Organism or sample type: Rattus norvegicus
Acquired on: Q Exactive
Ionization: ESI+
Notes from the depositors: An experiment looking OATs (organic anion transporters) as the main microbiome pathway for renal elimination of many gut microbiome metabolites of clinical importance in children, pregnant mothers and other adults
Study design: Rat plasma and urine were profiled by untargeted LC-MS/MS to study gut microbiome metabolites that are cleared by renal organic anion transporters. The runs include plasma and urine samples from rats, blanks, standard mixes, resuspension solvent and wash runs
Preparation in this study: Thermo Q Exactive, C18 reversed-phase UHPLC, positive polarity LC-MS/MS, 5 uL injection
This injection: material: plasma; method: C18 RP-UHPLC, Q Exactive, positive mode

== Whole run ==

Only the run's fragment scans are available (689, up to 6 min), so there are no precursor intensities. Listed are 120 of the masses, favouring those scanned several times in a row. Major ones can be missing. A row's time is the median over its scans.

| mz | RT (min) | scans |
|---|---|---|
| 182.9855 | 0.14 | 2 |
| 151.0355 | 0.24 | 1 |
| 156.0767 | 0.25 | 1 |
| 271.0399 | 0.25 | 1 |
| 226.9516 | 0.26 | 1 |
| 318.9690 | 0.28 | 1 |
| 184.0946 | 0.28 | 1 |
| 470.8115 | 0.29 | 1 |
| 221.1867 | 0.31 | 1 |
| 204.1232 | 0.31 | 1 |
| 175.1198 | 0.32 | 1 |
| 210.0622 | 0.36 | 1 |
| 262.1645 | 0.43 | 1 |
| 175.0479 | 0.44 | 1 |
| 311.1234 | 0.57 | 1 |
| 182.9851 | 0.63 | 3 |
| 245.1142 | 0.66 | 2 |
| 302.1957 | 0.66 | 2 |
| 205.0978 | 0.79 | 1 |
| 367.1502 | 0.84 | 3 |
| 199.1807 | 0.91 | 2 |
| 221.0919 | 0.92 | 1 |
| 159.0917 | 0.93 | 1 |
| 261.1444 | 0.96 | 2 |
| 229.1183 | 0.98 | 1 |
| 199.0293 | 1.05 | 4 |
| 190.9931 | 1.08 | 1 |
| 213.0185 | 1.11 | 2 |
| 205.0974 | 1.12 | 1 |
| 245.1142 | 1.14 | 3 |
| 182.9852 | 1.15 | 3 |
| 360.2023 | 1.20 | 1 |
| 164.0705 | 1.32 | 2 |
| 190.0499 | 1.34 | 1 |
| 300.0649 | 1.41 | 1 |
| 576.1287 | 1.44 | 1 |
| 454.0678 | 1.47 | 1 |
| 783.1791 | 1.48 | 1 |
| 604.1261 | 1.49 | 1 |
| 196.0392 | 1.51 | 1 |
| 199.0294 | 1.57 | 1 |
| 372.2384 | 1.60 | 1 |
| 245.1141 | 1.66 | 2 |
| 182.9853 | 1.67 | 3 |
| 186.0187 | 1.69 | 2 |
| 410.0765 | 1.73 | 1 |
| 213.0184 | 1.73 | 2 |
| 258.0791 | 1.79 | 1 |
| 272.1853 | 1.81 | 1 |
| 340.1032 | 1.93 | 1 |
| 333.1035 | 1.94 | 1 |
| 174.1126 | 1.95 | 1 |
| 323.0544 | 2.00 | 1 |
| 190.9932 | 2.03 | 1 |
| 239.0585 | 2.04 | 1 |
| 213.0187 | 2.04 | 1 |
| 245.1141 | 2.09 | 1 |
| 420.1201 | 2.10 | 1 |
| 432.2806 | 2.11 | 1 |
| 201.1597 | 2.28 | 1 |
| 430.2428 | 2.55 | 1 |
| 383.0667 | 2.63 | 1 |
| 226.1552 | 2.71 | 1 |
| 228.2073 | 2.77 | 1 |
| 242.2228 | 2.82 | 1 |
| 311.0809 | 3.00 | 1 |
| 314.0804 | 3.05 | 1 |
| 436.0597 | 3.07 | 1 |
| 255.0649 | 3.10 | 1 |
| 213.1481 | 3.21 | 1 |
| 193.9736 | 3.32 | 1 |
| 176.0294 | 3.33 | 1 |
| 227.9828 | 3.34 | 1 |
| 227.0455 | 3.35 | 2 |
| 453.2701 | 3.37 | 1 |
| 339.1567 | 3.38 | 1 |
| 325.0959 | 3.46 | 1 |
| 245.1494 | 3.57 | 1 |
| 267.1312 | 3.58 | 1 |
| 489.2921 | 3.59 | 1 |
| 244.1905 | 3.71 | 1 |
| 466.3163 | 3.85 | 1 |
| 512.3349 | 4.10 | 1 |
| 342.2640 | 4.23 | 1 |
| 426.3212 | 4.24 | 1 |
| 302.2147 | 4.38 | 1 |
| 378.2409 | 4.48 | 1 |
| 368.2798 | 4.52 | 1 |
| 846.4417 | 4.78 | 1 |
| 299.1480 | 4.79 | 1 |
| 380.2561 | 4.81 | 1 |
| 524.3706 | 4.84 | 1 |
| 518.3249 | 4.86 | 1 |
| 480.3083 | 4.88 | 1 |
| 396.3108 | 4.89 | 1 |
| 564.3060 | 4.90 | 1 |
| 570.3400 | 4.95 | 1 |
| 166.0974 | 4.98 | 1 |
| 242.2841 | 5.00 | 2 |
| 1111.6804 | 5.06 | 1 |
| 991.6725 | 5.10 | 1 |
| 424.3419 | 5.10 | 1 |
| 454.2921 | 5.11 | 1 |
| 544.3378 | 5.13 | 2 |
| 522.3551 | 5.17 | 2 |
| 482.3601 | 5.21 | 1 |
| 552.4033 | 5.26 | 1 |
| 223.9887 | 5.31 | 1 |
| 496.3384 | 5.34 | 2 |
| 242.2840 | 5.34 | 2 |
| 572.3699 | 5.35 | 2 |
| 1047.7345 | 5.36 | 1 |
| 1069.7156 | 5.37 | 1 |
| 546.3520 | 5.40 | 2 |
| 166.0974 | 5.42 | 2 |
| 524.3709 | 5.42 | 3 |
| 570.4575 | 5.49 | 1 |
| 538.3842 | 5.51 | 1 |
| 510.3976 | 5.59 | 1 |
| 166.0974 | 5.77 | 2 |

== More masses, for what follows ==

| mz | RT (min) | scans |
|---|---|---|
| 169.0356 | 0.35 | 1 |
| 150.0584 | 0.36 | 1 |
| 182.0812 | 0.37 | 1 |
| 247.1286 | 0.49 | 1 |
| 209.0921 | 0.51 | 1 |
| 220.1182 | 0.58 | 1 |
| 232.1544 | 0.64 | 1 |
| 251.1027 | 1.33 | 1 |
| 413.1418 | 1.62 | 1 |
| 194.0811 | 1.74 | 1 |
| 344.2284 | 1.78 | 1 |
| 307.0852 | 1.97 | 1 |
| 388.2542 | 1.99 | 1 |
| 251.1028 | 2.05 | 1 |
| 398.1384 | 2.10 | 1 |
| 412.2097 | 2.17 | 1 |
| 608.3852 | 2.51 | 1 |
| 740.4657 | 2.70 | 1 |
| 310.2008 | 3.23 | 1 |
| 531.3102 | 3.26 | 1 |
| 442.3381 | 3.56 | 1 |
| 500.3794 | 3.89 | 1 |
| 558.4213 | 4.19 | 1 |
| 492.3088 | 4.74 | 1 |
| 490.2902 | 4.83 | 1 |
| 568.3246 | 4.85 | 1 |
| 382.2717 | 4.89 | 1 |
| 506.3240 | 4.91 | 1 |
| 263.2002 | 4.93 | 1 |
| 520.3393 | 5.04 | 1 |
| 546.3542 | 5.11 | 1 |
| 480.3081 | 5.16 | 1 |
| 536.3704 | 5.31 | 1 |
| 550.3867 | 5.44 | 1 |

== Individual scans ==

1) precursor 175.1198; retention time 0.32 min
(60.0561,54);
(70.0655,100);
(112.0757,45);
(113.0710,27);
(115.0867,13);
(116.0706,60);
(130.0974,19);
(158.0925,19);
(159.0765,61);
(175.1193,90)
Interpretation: Arginine, NC(N)=NCCCC(N)C(=O)O; C6H14N4O2, [M+H]+. No standard was run. Confidence 0.91.
Ranked candidates for C6H14N4O2 [M+H]+:
  Arginine, NC(N)=NCCCC(N)C(=O)O, p=91%
  something else, p=9%
Peak formulas, by exact mass:
  m/z 175.1193 C6H15N4O2+ precursor
  m/z 158.0925 C6H12N3O2+ loss of NH3
  m/z 130.0974 C5H12N3O+ loss of CH3NO
  m/z 116.0706 C5H10NO2+ (*CCCC(N)C(=O)O)
  m/z 115.0867 C5H11N2O+ loss of CH4N2O
  m/z 113.0710 C5H9N2O+ loss of CH6N2O
  m/z 70.0655 C4H8N+

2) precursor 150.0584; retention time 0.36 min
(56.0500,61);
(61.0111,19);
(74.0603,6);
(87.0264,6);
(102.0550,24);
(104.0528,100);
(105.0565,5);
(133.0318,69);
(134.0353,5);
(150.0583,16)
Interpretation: C5H11NO2S, seen as [M+H]+. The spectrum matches Methionine, CSCCC(N)C(=O)O (MSI level 2).
Peak formulas, by exact mass:
  m/z 150.0583 C5H12NO2S+ precursor
  m/z 133.0318 C5H9O2S+ loss of NH3
  m/z 104.0528 C4H10NS+ loss of CH2O2
  m/z 102.0550 C4H8NO2+ loss of CH4S
  m/z 87.0264 C4H7S+ loss of CH5NO2
  m/z 74.0603 C3H8NO+ loss of C2H4OS
  m/z 61.0111 C2H5S+ loss of C3H7NO2
  m/z 56.0500 C3H6N+ loss of C2H6O2S

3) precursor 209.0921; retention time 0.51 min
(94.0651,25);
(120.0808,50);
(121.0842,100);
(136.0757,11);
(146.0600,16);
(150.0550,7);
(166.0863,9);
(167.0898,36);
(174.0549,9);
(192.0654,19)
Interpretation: Kynurenine, Nc1ccccc1C(=O)CC(N)C(=O)O; C10H12N2O3, [M+H]+. No standard was run. Some main peaks are unassigned, so the spectrum may be mixed.

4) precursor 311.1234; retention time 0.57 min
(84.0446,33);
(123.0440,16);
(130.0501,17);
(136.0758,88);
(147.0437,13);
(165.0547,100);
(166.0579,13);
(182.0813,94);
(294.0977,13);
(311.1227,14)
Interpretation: C14H18N2O6, seen as [M+H]+. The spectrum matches Glutamyltyrosine, Oc1ccc(CC(N=C(O)CCC(N)C(=O)O)C(=O)O)cc1 (MSI level 2).
Peak formulas, by exact mass:
  m/z 311.1227 C14H19N2O6+ precursor
  m/z 294.0977 C14H16NO6+ loss of NH3
  m/z 182.0813 C9H12NO3+
  m/z 165.0547 C9H9O3+ (*C(Cc1ccc(O)cc1)C(=O)O)
  m/z 147.0437 C9H7O2+
  m/z 136.0758 C8H10NO+ tyrosine immonium
  m/z 130.0501 C5H8NO3+
  m/z 123.0440 C7H7O2+
  m/z 84.0446 C4H6NO+

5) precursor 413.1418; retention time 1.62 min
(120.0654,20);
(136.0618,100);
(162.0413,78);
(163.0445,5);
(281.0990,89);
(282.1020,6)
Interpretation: Level 2: N6-Threonylcarbamoyladenosine | C15H20N6O8 | [M+H]+ | CC(O)C(NC(=O)Nc1ncnc2c1ncn2C1OC(CO)C(O)C1O)C(=O)O.
Peak formulas, by exact mass:
  m/z 281.0990 C10H13N6O4+ (*n1cnc2c(NC(=O)NC(C(=O)O)C(C)O)ncnc21)
  m/z 162.0413 C6H4N5O+
  m/z 136.0618 C5H6N5+ protonated adenine
  m/z 120.0654 C4H10NO3+ (*NC(C(=O)O)C(C)O)

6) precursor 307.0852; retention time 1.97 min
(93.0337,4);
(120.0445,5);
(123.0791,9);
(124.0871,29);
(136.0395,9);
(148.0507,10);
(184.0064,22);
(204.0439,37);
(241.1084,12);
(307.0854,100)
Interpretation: [M+H]+ of C13H14N4O3S, probably Cc1cc(C)nc(NS(=O)(=O)c2ccc(NC=O)cc2)n1. Confidence 0.73.
Ranked candidates for C13H14N4O3S [M+H]+:
  Cc1cc(C)nc(NS(=O)(=O)c2ccc(NC=O)cc2)n1, p=73%
  something else, p=27%
Peak formulas, by exact mass:
  m/z 307.0854 C13H15N4O3S+ precursor
  m/z 241.1084 C13H13N4O+ loss of H2O2S
  m/z 204.0439 C6H10N3O3S+
  m/z 184.0064 C7H6NO3S+ (*S(=O)(=O)c1ccc(NC=O)cc1)
  m/z 148.0507 C7H6N3O+
  m/z 136.0395 C7H6NO2+
  m/z 124.0871 C6H10N3+ (*Nc1nc(C)cc(C)n1)
  m/z 123.0791 C6H9N3+•
  m/z 120.0445 C7H6NO+ (*c1ccc(NC=O)cc1)
  m/z 93.0337 C6H5O+

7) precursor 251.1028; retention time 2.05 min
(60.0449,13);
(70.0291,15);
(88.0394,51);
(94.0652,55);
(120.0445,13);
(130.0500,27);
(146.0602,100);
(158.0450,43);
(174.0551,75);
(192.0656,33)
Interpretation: Level 2: C12H14N2O4 | [M+H]+ | CC(=O)NC(CC(=O)c1ccccc1N)C(=O)O.
Peak formulas, by exact mass:
  m/z 192.0656 C10H10NO3+ (*C(CC(=O)c1ccccc1N)C(=O)O)
  m/z 174.0551 C10H8NO2+ loss of C2H7NO2
  m/z 158.0450 C6H8NO4+ (*C(=O)CC(NC(C)=O)C(=O)O)
  m/z 146.0602 C9H8NO+
  m/z 130.0500 C5H8NO3+ (*CC(NC(C)=O)C(=O)O)
  m/z 120.0445 C7H6NO+ (*C(=O)c1ccccc1N)
  m/z 94.0652 C6H8N+ (*c1ccccc1N)
  m/z 88.0394 C3H6NO2+
  m/z 70.0291 C3H4NO+
  m/z 60.0449 C2H6NO+

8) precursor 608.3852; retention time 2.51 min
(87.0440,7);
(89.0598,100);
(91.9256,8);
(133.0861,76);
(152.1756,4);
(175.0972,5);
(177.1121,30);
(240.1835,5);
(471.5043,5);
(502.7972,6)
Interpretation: HO-PEG13-OH, OCCOCCOCCOCCOCCOCCOCCOCCOCCOCCOCCOCCOCCO; C26H54O14, [M+NH4]+. No standard was run. Confidence 0.96. Class: Organooxygen compounds.
Ranked candidates for C26H54O14 [M+NH4]+:
  HO-PEG13-OH, OCCOCCOCCOCCOCCOCCOCCOCCOCCOCCOCCOCCOCCO, p=96%
  something else, p=4%
Peak formulas, by exact mass:
  m/z 177.1121 C8H17O4+ (*CCOCCOCCOCCO)
  m/z 175.0972 C8H15O4+
  m/z 133.0861 C6H13O3+ (*CCOCCOCCO)
  m/z 89.0598 C4H9O2+ (*CCOCCO)
  m/z 87.0440 C4H7O2+

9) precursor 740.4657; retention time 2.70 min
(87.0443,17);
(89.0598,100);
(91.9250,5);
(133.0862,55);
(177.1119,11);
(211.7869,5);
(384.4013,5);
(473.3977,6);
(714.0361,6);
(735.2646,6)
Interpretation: [M+NH4]+ of C32H66O17, probably HO-PEG16-OH, OCCOCCOCCOCCOCCOCCOCCOCCOCCOCCOCCOCCOCCOCCOCCOCCO. Confidence 0.82. Class: Organooxygen compounds.
Ranked candidates for C32H66O17 [M+NH4]+:
  HO-PEG16-OH, OCCOCCOCCOCCOCCOCCOCCOCCOCCOCCOCCOCCOCCOCCOCCOCCO, p=82%
  something else, p=18%
Peak formulas, by exact mass:
  m/z 177.1119 C8H17O4+ (*CCOCCOCCOCCO)
  m/z 133.0862 C6H13O3+ (*CCOCCOCCO)
  m/z 89.0598 C4H9O2+ (*CCOCCO)
  m/z 87.0443 C4H7O2+

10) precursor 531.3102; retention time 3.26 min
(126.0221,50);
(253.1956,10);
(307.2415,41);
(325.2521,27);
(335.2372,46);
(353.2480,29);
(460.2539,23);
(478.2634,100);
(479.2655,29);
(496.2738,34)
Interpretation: [M+NH4]+ of C26H43NO7S; best candidate, uncertain: CC(C=CC(=O)NCCS(=O)(=O)O)C1CCC2C3C(O)C(O)C4CC(O)CCC4(C)C3CCC12C. Confidence 0.58.
Ranked candidates for C26H43NO7S [M+NH4]+:
  CC(C=CC(=O)NCCS(=O)(=O)O)C1CCC2C3C(O)C(O)C4CC(O)CCC4(C)C3CCC12C, p=58%
  something else, p=42%
Peak formulas, by exact mass:
  m/z 496.2738 C26H42NO6S+ loss of H2O + NH3
  m/z 478.2634 C26H40NO5S+ loss of 2 H2O + NH3
  m/z 460.2539 C26H38NO4S+
  m/z 325.2521 C23H33O+
  m/z 253.1956 C19H25+
  m/z 126.0221 C2H8NO3S+

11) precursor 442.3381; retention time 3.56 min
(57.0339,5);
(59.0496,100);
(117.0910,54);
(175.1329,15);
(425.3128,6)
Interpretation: [M+NH4]+ of C21H44O8, probably PPG (7), CC(O)COC(C)COC(C)COC(C)COC(C)COC(C)COC(C)CO. Confidence 0.85.
Ranked candidates for C21H44O8 [M+NH4]+:
  PPG (7), CC(O)COC(C)COC(C)COC(C)COC(C)COC(C)COC(C)CO, p=85%
  CC(O)COCC(C)OCC(C)OCC(C)OCC(C)OCC(C)OCC(C)O, p=3%
  something else, p=12%
Peak formulas, by exact mass:
  m/z 425.3128 C21H45O8+ loss of NH3
  m/z 175.1329 C9H19O3+
  m/z 117.0910 C6H13O2+
  m/z 59.0496 C3H7O+
  m/z 57.0339 C3H5O+

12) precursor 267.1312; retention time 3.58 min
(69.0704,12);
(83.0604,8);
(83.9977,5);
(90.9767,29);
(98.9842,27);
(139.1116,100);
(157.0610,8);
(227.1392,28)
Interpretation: [M+Na]+ of C11H20N2O4; best candidate, uncertain: 2-(carbamoylcarbamoyl)-2-ethyl-3-methylhexanoic acid, CCCC(C)C(CC)(C(=O)O)C(=O)NC(N)=O. Another ion of the same compound would help confirm this. Confidence 0.61.
Peak formulas, by exact mass:
  m/z 227.1392 C11H19N2O3+ loss of HNaO
  m/z 157.0610 C6H9N2O3+
  m/z 139.1116 C9H15O+
  m/z 83.0604 C4H7N2+
  m/z 69.0704 C5H9+

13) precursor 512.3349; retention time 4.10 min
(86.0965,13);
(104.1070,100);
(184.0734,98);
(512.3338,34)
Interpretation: Tentatively the lipid LPC 16:0;O (C24H50NO8P, [M+H]+). Confidence 0.99.
Peak formulas, by exact mass:
  m/z 512.3338 C24H51NO8P+ precursor
  m/z 184.0734 C5H15NO4P+
  m/z 104.1070 C5H14NO+
  m/z 86.0965 C5H12N+

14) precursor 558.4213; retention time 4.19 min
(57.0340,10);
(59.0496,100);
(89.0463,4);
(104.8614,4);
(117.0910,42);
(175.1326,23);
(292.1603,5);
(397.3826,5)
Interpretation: PPG (9), CC(O)COC(C)COC(C)COC(C)COC(C)COC(C)COC(C)COC(C)COC(C)CO; C27H56O10, [M+NH4]+. No standard was run. Confidence 0.97.
Ranked candidates for C27H56O10 [M+NH4]+:
  PPG (9), CC(O)COC(C)COC(C)COC(C)COC(C)COC(C)COC(C)COC(C)COC(C)CO, p=97%
  something else, p=3%
Peak formulas, by exact mass:
  m/z 175.1326 C9H19O3+
  m/z 117.0910 C6H13O2+
  m/z 59.0496 C3H7O+
  m/z 57.0340 C3H5O+

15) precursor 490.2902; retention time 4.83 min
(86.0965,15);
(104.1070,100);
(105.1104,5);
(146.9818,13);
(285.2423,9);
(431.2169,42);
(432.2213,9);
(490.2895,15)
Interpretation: LPC 14:0, C22H46NO7P, [M+Na]+ (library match). Branching and the place of the chain on the backbone are not determined.
Peak formulas, by exact mass:
  m/z 490.2895 C22H46NNaO7P+ precursor
  m/z 431.2169 C19H37NaO7P+ loss of C3H9N
  m/z 285.2423 C17H33O3+
  m/z 146.9818 C2H5NaO4P+
  m/z 104.1070 C5H14NO+
  m/z 86.0965 C5H12N+

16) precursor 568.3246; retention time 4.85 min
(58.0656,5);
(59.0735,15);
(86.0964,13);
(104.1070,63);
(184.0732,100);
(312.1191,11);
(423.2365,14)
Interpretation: Tentatively the lipid PC 18:1;O2 (C26H50NO10P, [M+H]+). Confidence 0.66.
Peak formulas, by exact mass:
  m/z 423.2365 C23H35O7+
  m/z 312.1191 C15H20O7+•
  m/z 184.0732 C5H15NO4P+
  m/z 104.1070 C5H14NO+
  m/z 86.0964 C5H12N+
  m/z 58.0656 C3H8N+

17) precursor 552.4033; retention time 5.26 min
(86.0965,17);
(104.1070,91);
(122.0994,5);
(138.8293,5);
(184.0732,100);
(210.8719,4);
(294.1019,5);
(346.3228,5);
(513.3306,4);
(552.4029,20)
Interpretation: [M+H]+ of LPC 20:0, C28H58NO7P (rule-based lipid annotation). The spectrum gives chain length, not branching or attachment site.
Peak formulas, by exact mass:
  m/z 552.4029 C28H59NO7P+ precursor
  m/z 184.0732 C5H15NO4P+
  m/z 104.1070 C5H14NO+
  m/z 86.0965 C5H12N+

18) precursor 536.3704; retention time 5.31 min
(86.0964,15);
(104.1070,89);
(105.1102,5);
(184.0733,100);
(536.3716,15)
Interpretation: LPC 19:1, C27H54NO7P, [M+H]+; lysophosphatidylcholine by its class-specific fragments. The chain is known only by its carbons and double bonds.
Peak formulas, by exact mass:
  m/z 536.3716 C27H55NO7P+ precursor
  m/z 184.0733 C5H15NO4P+
  m/z 104.1070 C5H14NO+
  m/z 86.0964 C5H12N+

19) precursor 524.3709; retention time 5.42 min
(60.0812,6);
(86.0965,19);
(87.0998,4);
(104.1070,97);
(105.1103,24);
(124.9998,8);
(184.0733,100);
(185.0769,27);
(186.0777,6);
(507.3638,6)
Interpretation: lysophosphatidylcholine; LPC 18:0; C26H54NO7P; [M+H]+. The spectrum gives chain length, not branching or attachment site.
Peak formulas, by exact mass:
  m/z 184.0733 C5H15NO4P+
  m/z 124.9998 C2H6O4P+
  m/z 104.1070 C5H14NO+
  m/z 86.0965 C5H12N+
  m/z 60.0812 C3H10N+

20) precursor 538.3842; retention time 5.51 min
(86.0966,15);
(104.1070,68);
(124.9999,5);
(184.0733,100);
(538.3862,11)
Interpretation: Fragments are those of a lysophosphatidylcholine. Mass fits LPC 19:0, C27H56NO7P, as [M+H]+. Branching and the place of the chain on the backbone are not determined.
Peak formulas, by exact mass:
  m/z 538.3862 C27H57NO7P+ precursor
  m/z 184.0733 C5H15NO4P+
  m/z 124.9999 C2H6O4P+
  m/z 104.1070 C5H14NO+
  m/z 86.0966 C5H12N+

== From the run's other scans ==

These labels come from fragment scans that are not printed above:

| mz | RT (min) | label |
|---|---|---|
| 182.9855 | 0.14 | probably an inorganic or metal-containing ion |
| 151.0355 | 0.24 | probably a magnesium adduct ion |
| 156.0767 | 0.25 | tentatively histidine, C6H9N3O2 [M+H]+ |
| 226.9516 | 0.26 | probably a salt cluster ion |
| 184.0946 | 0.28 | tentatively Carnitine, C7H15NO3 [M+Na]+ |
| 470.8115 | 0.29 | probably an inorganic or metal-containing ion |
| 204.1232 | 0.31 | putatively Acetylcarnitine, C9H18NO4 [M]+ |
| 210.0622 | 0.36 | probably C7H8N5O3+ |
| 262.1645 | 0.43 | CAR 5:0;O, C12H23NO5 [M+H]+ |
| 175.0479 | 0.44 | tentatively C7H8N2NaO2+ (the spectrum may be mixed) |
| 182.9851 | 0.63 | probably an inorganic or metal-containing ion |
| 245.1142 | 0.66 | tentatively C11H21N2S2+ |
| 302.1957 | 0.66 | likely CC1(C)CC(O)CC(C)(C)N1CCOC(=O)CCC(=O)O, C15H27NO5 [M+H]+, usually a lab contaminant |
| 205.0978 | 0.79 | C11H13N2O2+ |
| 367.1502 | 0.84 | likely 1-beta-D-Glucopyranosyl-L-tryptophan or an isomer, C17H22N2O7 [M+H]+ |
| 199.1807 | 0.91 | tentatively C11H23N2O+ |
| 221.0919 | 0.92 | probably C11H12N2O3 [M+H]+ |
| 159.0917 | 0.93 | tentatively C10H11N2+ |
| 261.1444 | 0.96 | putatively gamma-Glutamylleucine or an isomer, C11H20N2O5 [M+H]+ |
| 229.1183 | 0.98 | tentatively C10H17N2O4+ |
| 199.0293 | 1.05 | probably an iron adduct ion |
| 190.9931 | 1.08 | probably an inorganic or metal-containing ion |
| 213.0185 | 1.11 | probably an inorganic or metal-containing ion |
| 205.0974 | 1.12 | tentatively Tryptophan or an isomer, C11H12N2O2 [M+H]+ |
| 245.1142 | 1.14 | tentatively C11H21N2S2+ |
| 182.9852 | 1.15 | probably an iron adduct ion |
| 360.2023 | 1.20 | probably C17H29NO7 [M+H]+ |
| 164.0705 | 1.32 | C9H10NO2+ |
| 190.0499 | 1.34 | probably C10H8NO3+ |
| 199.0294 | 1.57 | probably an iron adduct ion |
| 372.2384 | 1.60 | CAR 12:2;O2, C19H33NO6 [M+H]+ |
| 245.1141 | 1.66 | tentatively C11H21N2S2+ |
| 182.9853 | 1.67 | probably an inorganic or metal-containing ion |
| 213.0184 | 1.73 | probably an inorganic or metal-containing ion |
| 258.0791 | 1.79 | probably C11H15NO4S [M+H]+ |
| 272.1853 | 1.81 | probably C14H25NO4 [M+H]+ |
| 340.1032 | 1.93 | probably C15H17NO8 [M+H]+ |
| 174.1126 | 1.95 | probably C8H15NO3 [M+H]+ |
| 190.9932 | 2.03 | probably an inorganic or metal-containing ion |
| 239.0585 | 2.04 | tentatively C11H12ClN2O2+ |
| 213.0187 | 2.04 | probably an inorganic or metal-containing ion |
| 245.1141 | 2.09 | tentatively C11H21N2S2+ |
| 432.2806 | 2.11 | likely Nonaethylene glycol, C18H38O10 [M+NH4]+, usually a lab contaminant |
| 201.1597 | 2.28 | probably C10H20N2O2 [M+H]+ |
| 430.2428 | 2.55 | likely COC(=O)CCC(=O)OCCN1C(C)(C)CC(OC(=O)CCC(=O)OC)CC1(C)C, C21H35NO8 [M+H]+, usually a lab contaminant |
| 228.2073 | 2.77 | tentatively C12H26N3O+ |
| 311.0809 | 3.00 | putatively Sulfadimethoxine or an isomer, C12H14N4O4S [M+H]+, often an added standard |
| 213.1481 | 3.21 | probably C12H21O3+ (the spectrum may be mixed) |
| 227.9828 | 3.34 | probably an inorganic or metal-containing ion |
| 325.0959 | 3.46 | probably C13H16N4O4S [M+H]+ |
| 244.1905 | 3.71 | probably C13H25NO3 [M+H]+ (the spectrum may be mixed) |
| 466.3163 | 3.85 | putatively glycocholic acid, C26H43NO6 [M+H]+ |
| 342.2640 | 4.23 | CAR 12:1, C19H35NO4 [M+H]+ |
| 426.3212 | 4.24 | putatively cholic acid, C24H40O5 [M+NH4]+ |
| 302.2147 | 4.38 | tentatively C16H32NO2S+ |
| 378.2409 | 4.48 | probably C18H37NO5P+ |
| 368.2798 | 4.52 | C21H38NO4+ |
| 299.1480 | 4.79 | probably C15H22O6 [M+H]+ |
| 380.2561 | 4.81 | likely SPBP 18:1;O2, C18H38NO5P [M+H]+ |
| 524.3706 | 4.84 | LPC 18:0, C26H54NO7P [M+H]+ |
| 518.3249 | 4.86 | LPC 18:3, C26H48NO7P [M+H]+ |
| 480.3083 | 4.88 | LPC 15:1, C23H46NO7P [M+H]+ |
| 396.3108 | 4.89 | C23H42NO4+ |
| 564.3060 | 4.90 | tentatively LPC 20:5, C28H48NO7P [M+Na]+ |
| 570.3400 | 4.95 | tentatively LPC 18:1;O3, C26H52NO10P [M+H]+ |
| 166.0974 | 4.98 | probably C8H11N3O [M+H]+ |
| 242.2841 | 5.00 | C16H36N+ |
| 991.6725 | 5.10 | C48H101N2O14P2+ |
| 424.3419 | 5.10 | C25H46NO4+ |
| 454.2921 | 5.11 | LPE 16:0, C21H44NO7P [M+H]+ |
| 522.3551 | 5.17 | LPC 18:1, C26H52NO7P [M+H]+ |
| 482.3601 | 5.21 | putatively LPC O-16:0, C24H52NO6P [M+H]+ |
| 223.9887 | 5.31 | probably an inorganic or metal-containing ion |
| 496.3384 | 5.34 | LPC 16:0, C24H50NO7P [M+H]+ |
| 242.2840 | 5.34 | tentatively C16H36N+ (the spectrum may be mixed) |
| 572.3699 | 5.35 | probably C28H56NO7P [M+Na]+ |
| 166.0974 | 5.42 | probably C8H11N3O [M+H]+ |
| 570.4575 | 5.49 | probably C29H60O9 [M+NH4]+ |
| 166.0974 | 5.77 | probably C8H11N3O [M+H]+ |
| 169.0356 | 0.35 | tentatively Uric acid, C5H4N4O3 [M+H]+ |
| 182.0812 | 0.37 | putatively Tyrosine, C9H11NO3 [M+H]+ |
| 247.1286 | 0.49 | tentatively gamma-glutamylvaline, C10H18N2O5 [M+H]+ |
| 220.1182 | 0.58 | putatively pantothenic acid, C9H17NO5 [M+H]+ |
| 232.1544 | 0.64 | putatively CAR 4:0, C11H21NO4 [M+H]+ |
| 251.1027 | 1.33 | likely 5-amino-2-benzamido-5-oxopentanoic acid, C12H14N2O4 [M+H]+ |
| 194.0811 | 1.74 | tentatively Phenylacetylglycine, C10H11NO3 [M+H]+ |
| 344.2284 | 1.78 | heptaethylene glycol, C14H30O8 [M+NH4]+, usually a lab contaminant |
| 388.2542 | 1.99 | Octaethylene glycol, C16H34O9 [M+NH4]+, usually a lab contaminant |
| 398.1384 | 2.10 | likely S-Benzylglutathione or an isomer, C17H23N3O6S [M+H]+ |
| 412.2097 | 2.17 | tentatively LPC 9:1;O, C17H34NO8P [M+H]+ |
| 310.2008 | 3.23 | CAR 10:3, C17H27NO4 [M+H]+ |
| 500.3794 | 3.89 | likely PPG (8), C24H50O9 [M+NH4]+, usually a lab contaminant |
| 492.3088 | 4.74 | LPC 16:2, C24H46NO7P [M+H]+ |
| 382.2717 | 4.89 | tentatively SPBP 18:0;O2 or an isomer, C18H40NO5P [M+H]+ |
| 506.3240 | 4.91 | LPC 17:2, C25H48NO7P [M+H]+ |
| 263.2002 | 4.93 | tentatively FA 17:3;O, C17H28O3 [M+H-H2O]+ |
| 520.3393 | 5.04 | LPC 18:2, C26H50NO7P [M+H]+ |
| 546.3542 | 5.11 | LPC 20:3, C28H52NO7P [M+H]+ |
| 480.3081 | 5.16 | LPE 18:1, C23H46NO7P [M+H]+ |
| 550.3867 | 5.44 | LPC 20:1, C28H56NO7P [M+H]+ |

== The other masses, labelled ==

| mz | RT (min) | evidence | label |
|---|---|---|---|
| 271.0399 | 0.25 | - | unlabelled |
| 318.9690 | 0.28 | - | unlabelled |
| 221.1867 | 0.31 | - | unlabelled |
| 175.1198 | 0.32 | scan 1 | Arginine, C6H14N4O2 [M+H]+ |
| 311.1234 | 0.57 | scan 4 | putatively Glutamyltyrosine, C14H18N2O6 [M+H]+ |
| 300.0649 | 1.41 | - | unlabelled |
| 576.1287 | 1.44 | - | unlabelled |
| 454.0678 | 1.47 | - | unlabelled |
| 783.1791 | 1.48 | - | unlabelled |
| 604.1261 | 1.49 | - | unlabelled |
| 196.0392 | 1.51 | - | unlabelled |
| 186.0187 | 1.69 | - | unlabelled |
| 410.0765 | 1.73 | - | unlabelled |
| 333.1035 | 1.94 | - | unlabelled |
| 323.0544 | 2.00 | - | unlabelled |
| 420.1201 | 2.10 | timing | probably [M+Na]+ of the molecule that gives 398.1384 (likely S-Benzylglutathione or an isomer) |
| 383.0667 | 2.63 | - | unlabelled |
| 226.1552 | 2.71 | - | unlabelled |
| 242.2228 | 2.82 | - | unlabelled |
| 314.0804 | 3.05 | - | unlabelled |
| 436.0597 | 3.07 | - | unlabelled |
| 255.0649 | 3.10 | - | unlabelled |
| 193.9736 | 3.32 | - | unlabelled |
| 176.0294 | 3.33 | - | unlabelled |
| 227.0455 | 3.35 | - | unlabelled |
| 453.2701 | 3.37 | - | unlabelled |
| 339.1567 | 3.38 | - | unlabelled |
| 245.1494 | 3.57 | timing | probably [M+H]+ of the molecule that gives 267.1312 (C11H20N2O4) |
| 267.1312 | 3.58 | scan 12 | tentatively 2-(carbamoylcarbamoyl)-2-ethyl-3-methylhexanoic acid, C11H20N2O4 [M+Na]+ |
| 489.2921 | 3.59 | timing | probably [2M+H]+ of the molecule that gives 267.1312 (C11H20N2O4) |
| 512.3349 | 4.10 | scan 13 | tentatively LPC 16:0;O, C24H50NO8P [M+H]+ |
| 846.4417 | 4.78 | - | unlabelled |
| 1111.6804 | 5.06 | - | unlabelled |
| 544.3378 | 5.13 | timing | probably [M+Na]+ of the molecule that gives 522.3551 (LPC 18:1) |
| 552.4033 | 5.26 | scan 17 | LPC 20:0, C28H58NO7P [M+H]+ |
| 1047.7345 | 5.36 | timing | probably [2M+H]+ of the molecule that gives 524.3709 (LPC 18:0) |
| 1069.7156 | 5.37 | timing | probably [2M+Na]+ of the molecule that gives 524.3709 (LPC 18:0) |
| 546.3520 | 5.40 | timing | probably [M+Na]+ of the molecule that gives 524.3709 (LPC 18:0) |
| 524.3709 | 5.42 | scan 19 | LPC 18:0, C26H54NO7P [M+H]+ |
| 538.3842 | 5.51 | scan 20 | LPC 19:0, C27H56NO7P [M+H]+ |
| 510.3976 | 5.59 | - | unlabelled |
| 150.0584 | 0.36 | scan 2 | putatively Methionine, C5H11NO2S [M+H]+ |
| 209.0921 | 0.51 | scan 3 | likely Kynurenine, C10H12N2O3 [M+H]+ (the spectrum may be mixed) |
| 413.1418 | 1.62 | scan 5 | putatively N6-Threonylcarbamoyladenosine, C15H20N6O8 [M+H]+ |
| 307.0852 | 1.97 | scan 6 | likely Cc1cc(C)nc(NS(=O)(=O)c2ccc(NC=O)cc2)n1, C13H14N4O3S [M+H]+ |
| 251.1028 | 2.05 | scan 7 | putatively CC(=O)NC(CC(=O)c1ccccc1N)C(=O)O, C12H14N2O4 [M+H]+ |
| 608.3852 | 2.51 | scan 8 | HO-PEG13-OH, C26H54O14 [M+NH4]+, usually a lab contaminant |
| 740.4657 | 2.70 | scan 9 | likely HO-PEG16-OH, C32H66O17 [M+NH4]+, usually a lab contaminant |
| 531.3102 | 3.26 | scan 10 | tentatively CC(C=CC(=O)NCCS(=O)(=O)O)C1CCC2C3C(O)C(O)C4CC(O)CCC4(C)C3CCC12C, C26H43NO7S [M+NH4]+ |
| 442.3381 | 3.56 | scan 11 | likely PPG (7), C21H44O8 [M+NH4]+, usually a lab contaminant |
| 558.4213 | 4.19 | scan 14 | PPG (9), C27H56O10 [M+NH4]+, usually a lab contaminant |
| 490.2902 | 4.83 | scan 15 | putatively LPC 14:0, C22H46NO7P [M+Na]+ |
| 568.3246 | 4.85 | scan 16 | tentatively PC 18:1;O2, C26H50NO10P [M+H]+ |
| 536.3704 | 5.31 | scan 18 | LPC 19:1, C27H54NO7P [M+H]+ |

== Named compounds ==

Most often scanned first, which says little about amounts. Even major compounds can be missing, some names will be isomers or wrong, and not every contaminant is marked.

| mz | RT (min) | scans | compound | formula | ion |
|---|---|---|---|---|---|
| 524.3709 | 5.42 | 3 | LPC 18:0 | C26H54NO7P | [M+H]+ |
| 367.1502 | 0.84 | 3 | likely 1-beta-D-Glucopyranosyl-L-tryptophan or an isomer | C17H22N2O7 | [M+H]+ |
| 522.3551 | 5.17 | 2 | LPC 18:1 | C26H52NO7P | [M+H]+ |
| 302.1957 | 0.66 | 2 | likely CC1(C)CC(O)CC(C)(C)N1CCOC(=O)CCC(=O)O, usually a lab contaminant | C15H27NO5 | [M+H]+ |
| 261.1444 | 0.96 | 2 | putatively gamma-Glutamylleucine or an isomer | C11H20N2O5 | [M+H]+ |
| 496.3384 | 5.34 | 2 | LPC 16:0 | C24H50NO7P | [M+H]+ |
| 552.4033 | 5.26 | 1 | LPC 20:0 | C28H58NO7P | [M+H]+ |
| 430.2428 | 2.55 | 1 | likely COC(=O)CCC(=O)OCCN1C(C)(C)CC(OC(=O)CCC(=O)OC)CC1(C)C, usually a lab contaminant | C21H35NO8 | [M+H]+ |
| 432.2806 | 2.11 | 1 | likely Nonaethylene glycol, usually a lab contaminant | C18H38O10 | [M+NH4]+ |
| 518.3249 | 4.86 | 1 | LPC 18:3 | C26H48NO7P | [M+H]+ |
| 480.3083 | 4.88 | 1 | LPC 15:1 | C23H46NO7P | [M+H]+ |
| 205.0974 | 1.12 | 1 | tentatively Tryptophan or an isomer | C11H12N2O2 | [M+H]+ |
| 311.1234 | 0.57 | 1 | putatively Glutamyltyrosine | C14H18N2O6 | [M+H]+ |
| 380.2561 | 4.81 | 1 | likely SPBP 18:1;O2 | C18H38NO5P | [M+H]+ |
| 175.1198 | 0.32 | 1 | Arginine | C6H14N4O2 | [M+H]+ |
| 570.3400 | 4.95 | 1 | tentatively LPC 18:1;O3 | C26H52NO10P | [M+H]+ |
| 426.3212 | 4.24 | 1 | putatively cholic acid | C24H40O5 | [M+NH4]+ |
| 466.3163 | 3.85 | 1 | putatively glycocholic acid | C26H43NO6 | [M+H]+ |
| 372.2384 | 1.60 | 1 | CAR 12:2;O2 | C19H33NO6 | [M+H]+ |
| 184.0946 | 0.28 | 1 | tentatively Carnitine | C7H15NO3 | [M+Na]+ |
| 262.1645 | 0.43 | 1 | CAR 5:0;O | C12H23NO5 | [M+H]+ |
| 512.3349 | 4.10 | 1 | tentatively LPC 16:0;O | C24H50NO8P | [M+H]+ |
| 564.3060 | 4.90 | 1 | tentatively LPC 20:5 | C28H48NO7P | [M+Na]+ |
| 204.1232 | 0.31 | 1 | putatively Acetylcarnitine | C9H18NO4 | [M]+ |
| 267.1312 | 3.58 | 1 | tentatively 2-(carbamoylcarbamoyl)-2-ethyl-3-methylhexanoic acid | C11H20N2O4 | [M+Na]+ |
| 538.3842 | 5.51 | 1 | LPC 19:0 | C27H56NO7P | [M+H]+ |
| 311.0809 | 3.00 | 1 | putatively Sulfadimethoxine or an isomer, often an added standard | C12H14N4O4S | [M+H]+ |
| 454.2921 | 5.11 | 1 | LPE 16:0 | C21H44NO7P | [M+H]+ |
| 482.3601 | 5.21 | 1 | putatively LPC O-16:0 | C24H52NO6P | [M+H]+ |
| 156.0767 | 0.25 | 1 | tentatively histidine | C6H9N3O2 | [M+H]+ |
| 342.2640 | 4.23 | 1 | CAR 12:1 | C19H35NO4 | [M+H]+ |
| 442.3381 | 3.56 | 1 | likely PPG (7), usually a lab contaminant | C21H44O8 | [M+NH4]+ |
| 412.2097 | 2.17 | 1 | tentatively LPC 9:1;O | C17H34NO8P | [M+H]+ |
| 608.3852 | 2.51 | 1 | HO-PEG13-OH, usually a lab contaminant | C26H54O14 | [M+NH4]+ |
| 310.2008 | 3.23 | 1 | CAR 10:3 | C17H27NO4 | [M+H]+ |
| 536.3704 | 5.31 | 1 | LPC 19:1 | C27H54NO7P | [M+H]+ |
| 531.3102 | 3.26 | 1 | tentatively CC(C=CC(=O)NCCS(=O)(=O)O)C1CCC2C3C(O)C(O)C4CC(O)CCC4(C)C3CCC12C | C26H43NO7S | [M+NH4]+ |
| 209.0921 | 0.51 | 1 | likely Kynurenine (the spectrum may be mixed) | C10H12N2O3 | [M+H]+ |
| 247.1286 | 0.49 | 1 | tentatively gamma-glutamylvaline | C10H18N2O5 | [M+H]+ |
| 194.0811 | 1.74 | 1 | tentatively Phenylacetylglycine | C10H11NO3 | [M+H]+ |
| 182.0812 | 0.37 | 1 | putatively Tyrosine | C9H11NO3 | [M+H]+ |
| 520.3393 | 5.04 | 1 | LPC 18:2 | C26H50NO7P | [M+H]+ |
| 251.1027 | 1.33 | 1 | likely 5-amino-2-benzamido-5-oxopentanoic acid | C12H14N2O4 | [M+H]+ |
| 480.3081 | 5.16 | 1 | LPE 18:1 | C23H46NO7P | [M+H]+ |
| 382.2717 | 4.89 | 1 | tentatively SPBP 18:0;O2 or an isomer | C18H40NO5P | [M+H]+ |
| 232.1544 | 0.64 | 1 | putatively CAR 4:0 | C11H21NO4 | [M+H]+ |
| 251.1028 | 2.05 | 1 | putatively CC(=O)NC(CC(=O)c1ccccc1N)C(=O)O | C12H14N2O4 | [M+H]+ |
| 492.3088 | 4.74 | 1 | LPC 16:2 | C24H46NO7P | [M+H]+ |
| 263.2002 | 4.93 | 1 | tentatively FA 17:3;O | C17H28O3 | [M+H-H2O]+ |
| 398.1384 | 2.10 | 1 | likely S-Benzylglutathione or an isomer | C17H23N3O6S | [M+H]+ |
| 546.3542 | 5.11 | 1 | LPC 20:3 | C28H52NO7P | [M+H]+ |
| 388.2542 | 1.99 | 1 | Octaethylene glycol, usually a lab contaminant | C16H34O9 | [M+NH4]+ |
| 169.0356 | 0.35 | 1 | tentatively Uric acid | C5H4N4O3 | [M+H]+ |
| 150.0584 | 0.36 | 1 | putatively Methionine | C5H11NO2S | [M+H]+ |
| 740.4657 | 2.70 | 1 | likely HO-PEG16-OH, usually a lab contaminant | C32H66O17 | [M+NH4]+ |
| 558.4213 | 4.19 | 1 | PPG (9), usually a lab contaminant | C27H56O10 | [M+NH4]+ |
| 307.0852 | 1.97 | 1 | likely Cc1cc(C)nc(NS(=O)(=O)c2ccc(NC=O)cc2)n1 | C13H14N4O3S | [M+H]+ |
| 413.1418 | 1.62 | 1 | putatively N6-Threonylcarbamoyladenosine | C15H20N6O8 | [M+H]+ |
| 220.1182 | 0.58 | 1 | putatively pantothenic acid | C9H17NO5 | [M+H]+ |
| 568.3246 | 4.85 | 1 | tentatively PC 18:1;O2 | C26H50NO10P | [M+H]+ |
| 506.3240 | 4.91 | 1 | LPC 17:2 | C25H48NO7P | [M+H]+ |
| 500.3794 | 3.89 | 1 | likely PPG (8), usually a lab contaminant | C24H50O9 | [M+NH4]+ |
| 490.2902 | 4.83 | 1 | putatively LPC 14:0 | C22H46NO7P | [M+Na]+ |
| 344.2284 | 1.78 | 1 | heptaethylene glycol, usually a lab contaminant | C14H30O8 | [M+NH4]+ |
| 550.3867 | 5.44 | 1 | LPC 20:1 | C28H56NO7P | [M+H]+ |